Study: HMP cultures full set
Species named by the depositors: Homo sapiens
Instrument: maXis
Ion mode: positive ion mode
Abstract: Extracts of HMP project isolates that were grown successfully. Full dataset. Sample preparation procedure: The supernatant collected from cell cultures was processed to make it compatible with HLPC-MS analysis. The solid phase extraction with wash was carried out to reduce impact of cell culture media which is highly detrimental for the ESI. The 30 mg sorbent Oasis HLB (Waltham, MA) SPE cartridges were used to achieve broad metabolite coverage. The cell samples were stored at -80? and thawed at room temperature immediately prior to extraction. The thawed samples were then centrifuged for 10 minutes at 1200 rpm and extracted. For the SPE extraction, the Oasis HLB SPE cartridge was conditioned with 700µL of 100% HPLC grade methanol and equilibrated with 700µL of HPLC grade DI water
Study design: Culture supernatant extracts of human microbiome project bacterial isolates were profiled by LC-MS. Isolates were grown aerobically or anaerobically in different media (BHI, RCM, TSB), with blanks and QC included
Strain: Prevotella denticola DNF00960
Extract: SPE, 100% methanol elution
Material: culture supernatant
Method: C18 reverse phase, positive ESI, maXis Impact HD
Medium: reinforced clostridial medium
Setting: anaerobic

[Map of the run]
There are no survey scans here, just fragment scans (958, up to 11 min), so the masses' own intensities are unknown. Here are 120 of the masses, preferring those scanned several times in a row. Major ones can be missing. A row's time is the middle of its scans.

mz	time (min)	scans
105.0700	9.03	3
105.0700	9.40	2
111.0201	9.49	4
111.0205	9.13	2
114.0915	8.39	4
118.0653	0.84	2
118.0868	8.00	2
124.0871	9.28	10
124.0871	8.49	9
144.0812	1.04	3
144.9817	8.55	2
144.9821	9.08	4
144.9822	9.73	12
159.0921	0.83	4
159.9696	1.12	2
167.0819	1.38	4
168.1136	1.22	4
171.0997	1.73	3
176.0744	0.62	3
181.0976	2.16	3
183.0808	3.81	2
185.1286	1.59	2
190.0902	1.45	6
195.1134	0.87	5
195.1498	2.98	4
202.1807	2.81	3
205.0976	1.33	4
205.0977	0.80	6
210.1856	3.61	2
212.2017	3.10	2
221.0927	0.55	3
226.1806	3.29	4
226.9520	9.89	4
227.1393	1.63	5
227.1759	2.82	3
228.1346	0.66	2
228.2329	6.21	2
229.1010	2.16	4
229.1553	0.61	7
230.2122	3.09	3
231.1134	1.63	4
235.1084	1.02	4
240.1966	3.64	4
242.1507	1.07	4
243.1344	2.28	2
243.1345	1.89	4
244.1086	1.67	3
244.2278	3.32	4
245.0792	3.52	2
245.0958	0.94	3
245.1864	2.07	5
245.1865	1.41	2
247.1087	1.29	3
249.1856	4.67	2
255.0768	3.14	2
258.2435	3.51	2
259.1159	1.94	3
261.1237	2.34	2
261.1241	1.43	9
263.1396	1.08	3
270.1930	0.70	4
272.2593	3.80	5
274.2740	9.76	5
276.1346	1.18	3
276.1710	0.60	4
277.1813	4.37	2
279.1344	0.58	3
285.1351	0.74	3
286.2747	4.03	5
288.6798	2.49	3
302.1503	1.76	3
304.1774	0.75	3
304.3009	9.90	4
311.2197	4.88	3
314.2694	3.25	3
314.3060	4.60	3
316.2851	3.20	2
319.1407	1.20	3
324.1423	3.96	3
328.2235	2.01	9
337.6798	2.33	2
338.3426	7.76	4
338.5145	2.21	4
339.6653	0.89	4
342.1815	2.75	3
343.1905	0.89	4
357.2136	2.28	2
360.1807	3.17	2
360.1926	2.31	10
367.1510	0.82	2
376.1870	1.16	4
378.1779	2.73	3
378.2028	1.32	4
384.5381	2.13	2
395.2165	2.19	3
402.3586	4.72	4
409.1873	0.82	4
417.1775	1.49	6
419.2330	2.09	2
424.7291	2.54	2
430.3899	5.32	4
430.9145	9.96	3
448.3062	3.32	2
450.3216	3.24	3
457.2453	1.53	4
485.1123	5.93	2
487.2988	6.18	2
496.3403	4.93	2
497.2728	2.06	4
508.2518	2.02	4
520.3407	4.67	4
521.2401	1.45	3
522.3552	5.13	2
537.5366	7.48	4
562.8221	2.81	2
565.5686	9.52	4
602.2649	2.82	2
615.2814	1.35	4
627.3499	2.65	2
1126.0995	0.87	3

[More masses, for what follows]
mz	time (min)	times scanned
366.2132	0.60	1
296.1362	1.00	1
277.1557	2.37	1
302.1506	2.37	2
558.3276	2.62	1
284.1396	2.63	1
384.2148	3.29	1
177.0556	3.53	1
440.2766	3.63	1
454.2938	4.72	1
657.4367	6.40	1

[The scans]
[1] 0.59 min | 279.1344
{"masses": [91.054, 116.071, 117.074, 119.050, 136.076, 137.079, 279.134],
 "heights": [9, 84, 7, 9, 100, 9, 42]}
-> Putatively tyrosyl-proline (C14H18N2O4, [M+H]+): NC(Cc1ccc(O)cc1)C(=O)N1CCCC1C(=O)O.
Fragment ions:
- 279.134 C14H19N2O4+ (precursor)
- 136.076 C8H10NO+ tyrosine immonium
- 119.050 C8H7O+
- 116.071 C5H10NO2+ from *N1CCCC1C(=O)O
- 91.054 C7H7+ benzyl/tropylium

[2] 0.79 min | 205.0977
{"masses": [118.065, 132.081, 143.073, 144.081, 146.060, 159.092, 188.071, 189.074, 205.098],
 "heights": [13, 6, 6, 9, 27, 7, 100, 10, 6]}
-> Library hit: Tryptophan; C11H12N2O2; [M+H]+; c1[nH]c2ccccc2c1CC(N)C(=O)O. Ambiguous: O=C(O)CNCc1c[nH]c2ccccc12 fits too. Class: Organoheterocyclic compounds > Indoles and derivatives.
Fragment ions:
- 205.098 C11H13N2O2+ (precursor)
- 188.071 C11H10NO2+ (loss of NH3)
- 159.092 C10H11N2+ (loss of CH2O2)
- 146.060 C9H8NO+ (loss of C2H5NO)
- 144.081 C10H10N+ (loss of CH3NO2)
- 132.081 C9H10N+ (loss of C2H3NO2)
- 118.065 C8H8N+ (loss of C3H5NO2)

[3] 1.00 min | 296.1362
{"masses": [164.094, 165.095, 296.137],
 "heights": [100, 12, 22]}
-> [M+H]+ of C12H17N5O4; a weak lead is n6-ethyladenosine, CCNc1ncnc2c1ncn2C1OC(CO)C(O)C1O or something close to it.
Fragment ions:
- 296.137 C12H18N5O4+ (precursor)
- 164.094 C7H10N5+

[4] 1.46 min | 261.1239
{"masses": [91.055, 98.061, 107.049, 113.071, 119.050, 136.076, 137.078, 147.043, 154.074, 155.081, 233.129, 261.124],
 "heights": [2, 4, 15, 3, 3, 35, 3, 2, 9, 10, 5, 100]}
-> [M+H]+ of C14H16N2O3. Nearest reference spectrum cyclo(tyrosyl-prolyl), O=C1C(Cc2ccc(O)cc2)N=C(O)C2CCCN12; the fit is partial, so an isomer is as likely. Class: Organic acids and derivatives / Carboxylic acids and derivatives.
Fragment ions:
- 261.124 C14H17N2O3+ (precursor)
- 233.129 C13H17N2O2+ (loss of CO)
- 155.081 C7H11N2O2+
- 154.074 C7H10N2O2+•
- 136.076 C8H10NO+
- 119.050 C8H7O+
- 113.071 C5H9N2O+
- 107.049 C7H7O+
- 98.061 C5H8NO+
- 91.055 C7H7+

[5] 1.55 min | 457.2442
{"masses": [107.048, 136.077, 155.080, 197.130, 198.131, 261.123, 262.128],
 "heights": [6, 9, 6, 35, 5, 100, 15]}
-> [M+H]+ of C24H32N4O5; a weak lead is Mabetailiamide, CC(C)C1NC(=O)C2CCCN2C(=O)C(Cc2ccc(O)cc2)NC(=O)C2CCCN2C1=O or something close to it. Likely class: Carboxylic acids and derivatives.
Fragment ions:
- 261.123 C14H17N2O3+
- 197.130 C10H17N2O2+
- 136.077 C8H10NO+

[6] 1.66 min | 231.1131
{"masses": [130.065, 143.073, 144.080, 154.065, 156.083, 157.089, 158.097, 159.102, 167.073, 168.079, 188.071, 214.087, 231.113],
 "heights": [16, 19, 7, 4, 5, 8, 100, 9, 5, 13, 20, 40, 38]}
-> Level 2: Tetrahydroharman-3-carboxylic acid | C13H14N2O2 | [M+H]+ | CC1NC(C(=O)O)Cc2c1[nH]c1ccccc21.
Fragment ions:
- 231.113 C13H15N2O2+ (precursor)
- 214.087 C13H12NO2+ (loss of NH3)
- 188.071 C11H10NO2+ (loss of C2H5N)
- 158.097 C11H12N+ (loss of C2H3NO2)
- 154.065 C11H8N+ (loss of C2H7NO2)
- 143.073 C10H9N+•
- 130.065 C9H8N+ indolylmethyl (quinolinium)

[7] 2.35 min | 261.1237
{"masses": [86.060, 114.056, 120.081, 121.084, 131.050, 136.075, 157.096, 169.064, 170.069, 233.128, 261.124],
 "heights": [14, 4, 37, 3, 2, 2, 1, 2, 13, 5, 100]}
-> Formula C14H16N2O3, ion [M+H]+. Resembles cyclo(Phe-4-Hyp) (O=C1NC(Cc2ccccc2)C(=O)N2CC(O)CC12) but not peak for peak; possibly an isomer.
Fragment ions:
- 261.124 C14H17N2O3+ (precursor)
- 233.128 C13H17N2O2+ (loss of CO)
- 170.069 C7H10N2O3+•
- 131.050 C9H7O+
- 120.081 C8H10N+
- 114.056 C5H8NO2+

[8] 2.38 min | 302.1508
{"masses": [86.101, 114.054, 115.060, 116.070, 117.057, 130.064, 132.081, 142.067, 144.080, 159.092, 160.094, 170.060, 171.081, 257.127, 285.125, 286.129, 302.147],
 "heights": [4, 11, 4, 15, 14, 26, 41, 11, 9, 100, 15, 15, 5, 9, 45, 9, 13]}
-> Formula C16H19N3O3, ion [M+H]+. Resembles trp-pro (c12ccccc1[nH]cc2CC(N)C(=O)N1CCCC1C(=O)O) but not peak for peak; possibly an isomer. Compound class: Organic acids and derivatives > Carboxylic acids and derivatives.
Fragment ions:
- 302.147 C16H20N3O3+ (precursor)
- 285.125 C16H17N2O3+ (loss of NH3)
- 170.060 C11H8NO+
- 159.092 C10H11N2+
- 132.081 C9H10N+

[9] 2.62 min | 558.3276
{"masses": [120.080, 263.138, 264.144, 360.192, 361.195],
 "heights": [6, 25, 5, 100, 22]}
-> [M+H]+ of C29H43N5O6; probably CC(C)C(N)C(=O)NC(C(=O)N1CCCC1C(=O)N1CCCC1C(=O)NC(Cc1ccccc1)C(=O)O)C(C)C or a near isomer. Likely class: Polypeptides.
Fragment ions:
- 360.192 C19H26N3O4+
- 120.080 C8H10N+

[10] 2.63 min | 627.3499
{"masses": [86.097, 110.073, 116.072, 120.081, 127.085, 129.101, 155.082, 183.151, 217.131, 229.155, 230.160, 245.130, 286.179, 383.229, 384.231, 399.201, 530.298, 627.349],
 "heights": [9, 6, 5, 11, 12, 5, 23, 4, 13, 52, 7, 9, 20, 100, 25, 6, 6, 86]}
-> [M+H]+ of C32H46N6O7; a weak lead is Isoleucine, L-prolyl-phenylalanyl-prolylglycyl-prolyl-, CCC(C)C(NC(=O)C1CCCN1C(=O)CNC(=O)C1CCCN1C(=O)C(Cc1ccccc1)NC(=O)C1CCCN1)C(=O)O or something close to it. Likely class: Polypeptides.
Fragment ions:
- 627.349 C32H47N6O7+ (precursor)
- 530.298 C27H40N5O6+ (loss of C5H7NO)
- 245.130 C14H17N2O2+
- 229.155 C11H21N2O3+
- 155.082 C7H11N2O2+
- 120.081 C8H10N+
- 116.072 C5H10NO2+
- 86.097 C5H12N+

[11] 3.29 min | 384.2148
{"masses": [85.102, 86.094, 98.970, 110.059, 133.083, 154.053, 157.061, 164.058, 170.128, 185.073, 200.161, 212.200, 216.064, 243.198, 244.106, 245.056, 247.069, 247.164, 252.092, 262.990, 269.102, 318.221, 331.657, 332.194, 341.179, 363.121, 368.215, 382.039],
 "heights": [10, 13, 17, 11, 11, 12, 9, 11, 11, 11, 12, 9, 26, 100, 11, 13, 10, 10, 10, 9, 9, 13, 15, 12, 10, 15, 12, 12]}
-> lysophosphatidylethanolamine; LPE 11:0; C16H34NO7P; [M+H]+.
Fragment ions:
- 252.092 C13H17O3P+•
- 216.064 C5H15NO6P+
- 212.200 C13H26NO+
- 110.059 C6H8NO+
- 85.102 C6H13+

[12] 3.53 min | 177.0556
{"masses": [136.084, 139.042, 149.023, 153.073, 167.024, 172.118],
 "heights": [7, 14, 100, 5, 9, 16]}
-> [M+H-H2O]+ of C10H10O4, probably Monoethyl phthalate, CCOC(=O)c1ccccc1C(=O)O. A better scan would help confirm this.
Ranked candidates for C10H10O4 [M+H-H2O]+:
- 0.84 Monoethyl phthalate, CCOC(=O)c1ccccc1C(=O)O
- 0.16 not listed
Fragment ions:
- 149.023 C8H5O3+ (loss of C2H4)

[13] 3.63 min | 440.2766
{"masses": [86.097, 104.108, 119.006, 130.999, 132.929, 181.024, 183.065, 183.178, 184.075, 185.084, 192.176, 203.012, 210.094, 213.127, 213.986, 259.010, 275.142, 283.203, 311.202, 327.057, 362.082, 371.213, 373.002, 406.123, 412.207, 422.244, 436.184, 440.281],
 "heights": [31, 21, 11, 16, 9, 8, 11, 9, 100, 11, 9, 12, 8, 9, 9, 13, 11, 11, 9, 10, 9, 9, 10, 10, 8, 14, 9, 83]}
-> [M+H]+ of LPC 12:0, C20H42NO7P (rule-based lipid annotation).
Fragment ions:
- 440.281 C20H43NO7P+ (precursor)
- 283.203 C13H32O4P+
- 192.176 C13H22N+
- 185.084 C12H11NO+•
- 183.065 C9H11O4+
- 104.108 C5H14NO+
- 86.097 C5H12N+

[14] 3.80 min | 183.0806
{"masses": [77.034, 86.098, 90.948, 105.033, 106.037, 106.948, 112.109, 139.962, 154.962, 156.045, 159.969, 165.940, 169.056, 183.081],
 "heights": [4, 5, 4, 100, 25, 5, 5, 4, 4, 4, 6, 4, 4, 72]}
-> [M+H]+ of C13H10O, probably Benzophenone, O=C(c1ccccc1)c1ccccc1. A better scan would help confirm this.
Ranked candidates for C13H10O [M+H]+:
- 0.86 Benzophenone, O=C(c1ccccc1)c1ccccc1
- 0.14 not listed
Fragment ions:
- 183.081 C13H11O+ (precursor)
- 105.033 C7H5O+ benzoyl

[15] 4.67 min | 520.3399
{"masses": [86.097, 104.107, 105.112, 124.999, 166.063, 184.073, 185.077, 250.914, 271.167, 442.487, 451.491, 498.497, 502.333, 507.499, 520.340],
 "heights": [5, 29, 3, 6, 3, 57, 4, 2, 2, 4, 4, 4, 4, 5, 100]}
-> Lipid: LPC 18:2 (C26H50NO7P, [M+H]+).
Fragment ions:
- 520.340 C26H51NO7P+ (precursor)
- 502.333 C26H49NO6P+ (loss of H2O)
- 271.167 C11H28O5P+
- 184.073 C5H15NO4P+
- 166.063 C5H13NO3P+
- 124.999 C2H6O4P+
- 104.107 C5H14NO+
- 86.097 C5H12N+

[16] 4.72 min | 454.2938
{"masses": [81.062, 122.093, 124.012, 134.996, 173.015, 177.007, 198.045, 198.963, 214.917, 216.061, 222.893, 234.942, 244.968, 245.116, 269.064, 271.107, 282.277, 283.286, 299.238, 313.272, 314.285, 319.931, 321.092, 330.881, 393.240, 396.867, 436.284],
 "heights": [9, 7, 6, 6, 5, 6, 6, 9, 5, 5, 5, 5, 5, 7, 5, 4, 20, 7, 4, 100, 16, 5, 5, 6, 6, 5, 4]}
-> lysophosphatidylethanolamine; LPE 16:0; C21H44NO7P; [M+H]+.
Fragment ions:
- 436.284 C21H43NO6P+ (loss of H2O)
- 393.240 C19H38O6P+ (loss of C2H7NO)
- 245.116 C8H22O6P+

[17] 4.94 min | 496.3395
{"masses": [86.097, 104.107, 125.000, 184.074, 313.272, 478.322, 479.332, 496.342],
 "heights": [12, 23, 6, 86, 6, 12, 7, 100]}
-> [M+H]+ of LPC 16:0, C24H50NO7P (rule-based lipid annotation). Branching and the place of the chain on the backbone are not determined.
Fragment ions:
- 496.342 C24H51NO7P+ (precursor)
- 313.272 C19H37O3+
- 184.074 C5H15NO4P+
- 125.000 C2H6O4P+
- 104.107 C5H14NO+
- 86.097 C5H12N+

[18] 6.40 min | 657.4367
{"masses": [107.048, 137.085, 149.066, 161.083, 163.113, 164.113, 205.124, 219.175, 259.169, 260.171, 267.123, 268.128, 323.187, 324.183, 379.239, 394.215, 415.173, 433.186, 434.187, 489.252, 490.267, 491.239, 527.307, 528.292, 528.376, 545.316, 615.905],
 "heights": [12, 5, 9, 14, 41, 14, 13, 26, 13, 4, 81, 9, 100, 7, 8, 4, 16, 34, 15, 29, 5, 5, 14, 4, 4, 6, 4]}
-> [M+H]+ of C39H60O8; best candidate, uncertain: CC(C)(C)c1cc(CCC(=O)OCC(CO)(CO)COC(=O)CCc2cc(C(C)(C)C)c(O)c(C(C)(C)C)c2)cc(C(C)(C)C)c1O.
Ranked candidates for C39H60O8 [M+H]+:
- 0.60 CC(C)(C)c1cc(CCC(=O)OCC(CO)(CO)COC(=O)CCc2cc(C(C)(C)C)c(O)c(C(C)(C)C)c2)cc(C(C)(C)C)c1O
- 0.07 CC(C)(C)c1cc(CCC(=O)OCC(C)(COC(=O)CCc2cc(C(C)(C)C)c(O)c(C(C)(C)C)c2)C(O)O)cc(C(C)(C)C)c1O
- 0.33 not listed
Fragment ions:
- 545.316 C31H45O8+
- 489.252 C27H37O8+
- 433.186 C23H29O8+
- 415.173 C23H27O7+
- 323.187 C18H27O5+
- 267.123 C14H19O5+
- 259.169 C17H23O2+
- 219.175 C15H23O+
- 205.124 C13H17O2+
- 163.113 C11H15O+

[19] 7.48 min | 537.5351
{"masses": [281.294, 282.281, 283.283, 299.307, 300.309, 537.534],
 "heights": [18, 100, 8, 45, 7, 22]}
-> [M+H]+ of C34H68N2O2; a weak lead is N-[2-(hexadecanoylamino)ethyl]hexadecanamide, CCCCCCCCCCCCCCCC(=O)NCCNC(=O)CCCCCCCCCCCCCCC or something close to it. Likely class: Fatty Acyls.
Fragment ions:
- 537.534 C34H69N2O2+ (precursor)
- 299.307 C18H39N2O+
- 282.281 C18H36NO+
- 281.294 C18H37N2+

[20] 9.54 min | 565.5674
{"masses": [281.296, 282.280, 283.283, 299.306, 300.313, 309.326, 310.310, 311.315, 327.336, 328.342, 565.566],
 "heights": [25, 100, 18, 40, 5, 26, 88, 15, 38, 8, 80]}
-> [M+H]+ of C36H72N2O2; probably N-[2-(hexadecanoylamino)ethyl]octadecanamide, CCCCCCCCCCCCCCCCCC(=O)NCCNC(=O)CCCCCCCCCCCCCCC or a near isomer.
Fragment ions:
- 565.566 C36H73N2O2+ (precursor)
- 327.336 C20H43N2O+
- 310.310 C20H40NO+
- 309.326 C20H41N2+
- 299.306 C18H39N2O+
- 282.280 C18H36NO+
- 281.296 C18H37N2+

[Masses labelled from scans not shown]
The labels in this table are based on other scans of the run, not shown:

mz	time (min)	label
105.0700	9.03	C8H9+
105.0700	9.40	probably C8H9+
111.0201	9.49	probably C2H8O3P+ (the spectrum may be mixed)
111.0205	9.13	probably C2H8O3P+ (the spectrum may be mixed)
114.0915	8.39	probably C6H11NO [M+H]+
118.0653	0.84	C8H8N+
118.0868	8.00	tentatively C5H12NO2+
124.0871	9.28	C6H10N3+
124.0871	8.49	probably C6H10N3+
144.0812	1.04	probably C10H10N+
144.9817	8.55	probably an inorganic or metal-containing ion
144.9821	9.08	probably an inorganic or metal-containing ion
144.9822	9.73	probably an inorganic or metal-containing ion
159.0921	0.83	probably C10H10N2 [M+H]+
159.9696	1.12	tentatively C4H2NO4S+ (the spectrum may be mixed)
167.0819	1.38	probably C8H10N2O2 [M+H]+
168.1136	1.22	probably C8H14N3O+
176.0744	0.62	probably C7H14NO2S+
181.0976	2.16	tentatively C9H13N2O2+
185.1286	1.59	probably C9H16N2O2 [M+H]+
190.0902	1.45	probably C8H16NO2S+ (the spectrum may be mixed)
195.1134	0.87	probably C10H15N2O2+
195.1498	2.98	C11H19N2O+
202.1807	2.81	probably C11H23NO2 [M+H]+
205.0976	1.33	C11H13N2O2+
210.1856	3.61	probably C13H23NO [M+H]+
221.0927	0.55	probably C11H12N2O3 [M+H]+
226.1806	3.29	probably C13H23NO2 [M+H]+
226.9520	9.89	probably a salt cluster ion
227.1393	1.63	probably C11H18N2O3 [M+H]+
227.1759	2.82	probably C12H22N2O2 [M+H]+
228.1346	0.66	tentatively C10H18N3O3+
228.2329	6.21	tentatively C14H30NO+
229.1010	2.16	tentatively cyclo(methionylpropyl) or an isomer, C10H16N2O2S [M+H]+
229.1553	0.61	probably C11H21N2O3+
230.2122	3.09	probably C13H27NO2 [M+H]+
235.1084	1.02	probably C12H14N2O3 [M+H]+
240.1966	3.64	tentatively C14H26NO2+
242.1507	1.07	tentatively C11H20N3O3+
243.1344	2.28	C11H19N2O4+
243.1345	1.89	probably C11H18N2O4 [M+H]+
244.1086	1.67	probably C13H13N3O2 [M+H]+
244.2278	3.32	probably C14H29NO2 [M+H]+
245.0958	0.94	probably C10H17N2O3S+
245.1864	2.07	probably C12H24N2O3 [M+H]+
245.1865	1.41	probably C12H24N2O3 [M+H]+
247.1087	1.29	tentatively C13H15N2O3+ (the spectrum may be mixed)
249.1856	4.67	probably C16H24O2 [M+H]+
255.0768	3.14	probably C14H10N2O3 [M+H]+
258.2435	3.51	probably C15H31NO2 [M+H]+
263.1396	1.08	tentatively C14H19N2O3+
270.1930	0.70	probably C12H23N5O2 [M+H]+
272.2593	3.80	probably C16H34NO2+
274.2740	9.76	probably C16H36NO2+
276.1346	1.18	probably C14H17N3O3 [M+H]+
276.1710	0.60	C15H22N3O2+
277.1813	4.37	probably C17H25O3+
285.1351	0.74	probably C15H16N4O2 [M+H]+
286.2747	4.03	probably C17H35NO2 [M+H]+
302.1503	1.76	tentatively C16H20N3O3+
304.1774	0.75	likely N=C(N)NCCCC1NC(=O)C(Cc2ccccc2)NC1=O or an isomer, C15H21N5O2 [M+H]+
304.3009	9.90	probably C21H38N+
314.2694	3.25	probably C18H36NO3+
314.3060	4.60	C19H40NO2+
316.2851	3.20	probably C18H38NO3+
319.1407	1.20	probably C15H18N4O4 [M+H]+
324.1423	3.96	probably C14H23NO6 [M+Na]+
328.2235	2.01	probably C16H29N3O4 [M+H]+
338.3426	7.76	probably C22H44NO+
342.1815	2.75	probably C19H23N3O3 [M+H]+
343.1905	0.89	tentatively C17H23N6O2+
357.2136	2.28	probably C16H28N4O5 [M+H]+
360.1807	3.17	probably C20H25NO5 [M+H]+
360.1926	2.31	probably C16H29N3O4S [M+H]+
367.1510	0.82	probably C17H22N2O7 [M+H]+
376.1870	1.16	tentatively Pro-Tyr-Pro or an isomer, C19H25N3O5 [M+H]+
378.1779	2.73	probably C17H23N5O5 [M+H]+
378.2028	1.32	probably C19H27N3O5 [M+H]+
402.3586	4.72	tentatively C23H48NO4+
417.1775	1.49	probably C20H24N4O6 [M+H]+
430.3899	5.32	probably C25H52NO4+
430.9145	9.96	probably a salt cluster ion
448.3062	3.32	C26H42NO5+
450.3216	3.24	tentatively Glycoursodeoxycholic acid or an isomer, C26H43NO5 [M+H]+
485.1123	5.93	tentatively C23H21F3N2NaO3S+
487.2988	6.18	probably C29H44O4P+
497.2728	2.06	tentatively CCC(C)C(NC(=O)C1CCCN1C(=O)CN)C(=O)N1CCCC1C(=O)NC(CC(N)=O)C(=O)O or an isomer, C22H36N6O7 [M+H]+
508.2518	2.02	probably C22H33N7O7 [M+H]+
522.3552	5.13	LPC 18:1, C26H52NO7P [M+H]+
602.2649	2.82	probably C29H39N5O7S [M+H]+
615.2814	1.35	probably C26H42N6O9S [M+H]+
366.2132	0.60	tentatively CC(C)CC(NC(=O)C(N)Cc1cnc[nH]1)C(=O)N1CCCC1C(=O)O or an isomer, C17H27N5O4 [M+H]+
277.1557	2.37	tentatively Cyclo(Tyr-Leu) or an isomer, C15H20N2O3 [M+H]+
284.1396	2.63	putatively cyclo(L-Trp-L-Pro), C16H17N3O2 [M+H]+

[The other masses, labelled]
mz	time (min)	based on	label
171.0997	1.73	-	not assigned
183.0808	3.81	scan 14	likely Benzophenone, C13H10O [M+H]+, usually a lab contaminant
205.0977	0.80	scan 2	putatively Tryptophan or an isomer, C11H12N2O2 [M+H]+
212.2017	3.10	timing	probably [M+H-H2O]+ of the molecule that gives 230.2122 (C13H27NO2)
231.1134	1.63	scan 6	putatively Tetrahydroharman-3-carboxylic acid, C13H14N2O2 [M+H]+
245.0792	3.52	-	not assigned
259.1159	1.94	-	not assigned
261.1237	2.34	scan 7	tentatively cyclo(Phe-4-Hyp) or an isomer, C14H16N2O3 [M+H]+
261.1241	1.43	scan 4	tentatively cyclo(tyrosyl-prolyl) or an isomer, C14H16N2O3 [M+H]+
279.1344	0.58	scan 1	putatively tyrosyl-proline, C14H18N2O4 [M+H]+
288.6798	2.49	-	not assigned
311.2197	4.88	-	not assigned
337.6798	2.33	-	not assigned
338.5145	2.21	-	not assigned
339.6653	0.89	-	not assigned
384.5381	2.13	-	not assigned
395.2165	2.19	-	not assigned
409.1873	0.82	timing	probably [2M+H]+ of the molecule that gives 205.0977 (putatively Tryptophan or an isomer)
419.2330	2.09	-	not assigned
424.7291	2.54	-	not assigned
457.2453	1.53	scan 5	tentatively Mabetailiamide or an isomer, C24H32N4O5 [M+H]+
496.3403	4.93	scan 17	LPC 16:0, C24H50NO7P [M+H]+
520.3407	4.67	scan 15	LPC 18:2, C26H50NO7P [M+H]+
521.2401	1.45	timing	probably [2M+H]+ of the molecule that gives 261.1241 (tentatively cyclo(tyrosyl-prolyl) or an isomer)
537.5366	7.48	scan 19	tentatively N-[2-(hexadecanoylamino)ethyl]hexadecanamide or an isomer, C34H68N2O2 [M+H]+, usually a lab contaminant
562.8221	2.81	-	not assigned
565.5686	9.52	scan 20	likely N-[2-(hexadecanoylamino)ethyl]octadecanamide or an isomer, C36H72N2O2 [M+H]+, usually a lab contaminant
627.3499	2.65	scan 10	tentatively Isoleucine, L-prolyl-phenylalanyl-prolylglycyl-prolyl- or an isomer, C32H46N6O7 [M+H]+
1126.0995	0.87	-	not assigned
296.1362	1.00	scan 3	tentatively n6-ethyladenosine or an isomer, C12H17N5O4 [M+H]+
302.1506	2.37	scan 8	tentatively trp-pro or an isomer, C16H19N3O3 [M+H]+
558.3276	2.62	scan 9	likely CC(C)C(N)C(=O)NC(C(=O)N1CCCC1C(=O)N1CCCC1C(=O)NC(Cc1ccccc1)C(=O)O)C(C)C or an isomer, C29H43N5O6 [M+H]+
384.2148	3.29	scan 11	LPE 11:0, C16H34NO7P [M+H]+
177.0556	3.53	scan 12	likely Monoethyl phthalate, C10H10O4 [M+H-H2O]+, usually a lab contaminant
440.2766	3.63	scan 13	LPC 12:0, C20H42NO7P [M+H]+
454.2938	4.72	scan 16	LPE 16:0, C21H44NO7P [M+H]+
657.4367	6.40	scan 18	tentatively CC(C)(C)c1cc(CCC(=O)OCC(CO)(CO)COC(=O)CCc2cc(C(C)(C)C)c(O)c(C(C)(C)C)c2)cc(C(C)(C)C)c1O, C39H60O8 [M+H]+, usually a lab contaminant

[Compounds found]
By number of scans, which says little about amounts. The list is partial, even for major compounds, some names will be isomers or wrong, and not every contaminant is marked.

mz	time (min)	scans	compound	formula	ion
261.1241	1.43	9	tentatively cyclo(tyrosyl-prolyl) or an isomer	C14H16N2O3	[M+H]+
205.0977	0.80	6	putatively Tryptophan or an isomer	C11H12N2O2	[M+H]+
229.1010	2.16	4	tentatively cyclo(methionylpropyl) or an isomer	C10H16N2O2S	[M+H]+
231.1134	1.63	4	putatively Tetrahydroharman-3-carboxylic acid	C13H14N2O2	[M+H]+
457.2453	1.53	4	tentatively Mabetailiamide or an isomer	C24H32N4O5	[M+H]+
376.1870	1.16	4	tentatively Pro-Tyr-Pro or an isomer	C19H25N3O5	[M+H]+
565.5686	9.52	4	likely N-[2-(hexadecanoylamino)ethyl]octadecanamide or an isomer, usually a lab contaminant	C36H72N2O2	[M+H]+
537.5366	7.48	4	tentatively N-[2-(hexadecanoylamino)ethyl]hexadecanamide or an isomer, usually a lab contaminant	C34H68N2O2	[M+H]+
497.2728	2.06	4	tentatively CCC(C)C(NC(=O)C1CCCN1C(=O)CN)C(=O)N1CCCC1C(=O)NC(CC(N)=O)C(=O)O or an isomer	C22H36N6O7	[M+H]+
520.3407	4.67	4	LPC 18:2	C26H50NO7P	[M+H]+
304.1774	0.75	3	likely N=C(N)NCCCC1NC(=O)C(Cc2ccccc2)NC1=O or an isomer	C15H21N5O2	[M+H]+
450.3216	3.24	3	tentatively Glycoursodeoxycholic acid or an isomer	C26H43NO5	[M+H]+
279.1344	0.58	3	putatively tyrosyl-proline	C14H18N2O4	[M+H]+
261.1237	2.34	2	tentatively cyclo(Phe-4-Hyp) or an isomer	C14H16N2O3	[M+H]+
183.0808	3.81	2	likely Benzophenone, usually a lab contaminant	C13H10O	[M+H]+
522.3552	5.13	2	LPC 18:1	C26H52NO7P	[M+H]+
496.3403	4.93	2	LPC 16:0	C24H50NO7P	[M+H]+
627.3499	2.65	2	tentatively Isoleucine, L-prolyl-phenylalanyl-prolylglycyl-prolyl- or an isomer	C32H46N6O7	[M+H]+
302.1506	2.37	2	tentatively trp-pro or an isomer	C16H19N3O3	[M+H]+
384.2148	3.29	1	LPE 11:0	C16H34NO7P	[M+H]+
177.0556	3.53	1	likely Monoethyl phthalate, usually a lab contaminant	C10H10O4	[M+H-H2O]+
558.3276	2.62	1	likely CC(C)C(N)C(=O)NC(C(=O)N1CCCC1C(=O)N1CCCC1C(=O)NC(Cc1ccccc1)C(=O)O)C(C)C or an isomer	C29H43N5O6	[M+H]+
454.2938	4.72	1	LPE 16:0	C21H44NO7P	[M+H]+
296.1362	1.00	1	tentatively n6-ethyladenosine or an isomer	C12H17N5O4	[M+H]+
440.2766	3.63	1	LPC 12:0	C20H42NO7P	[M+H]+
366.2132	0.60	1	tentatively CC(C)CC(NC(=O)C(N)Cc1cnc[nH]1)C(=O)N1CCCC1C(=O)O or an isomer	C17H27N5O4	[M+H]+
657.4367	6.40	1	tentatively CC(C)(C)c1cc(CCC(=O)OCC(CO)(CO)COC(=O)CCc2cc(C(C)(C)C)c(O)c(C(C)(C)C)c2)cc(C(C)(C)C)c1O, usually a lab contaminant	C39H60O8	[M+H]+
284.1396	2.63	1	putatively cyclo(L-Trp-L-Pro)	C16H17N3O2	[M+H]+
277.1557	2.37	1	tentatively Cyclo(Tyr-Leu) or an isomer	C15H20N2O3	[M+H]+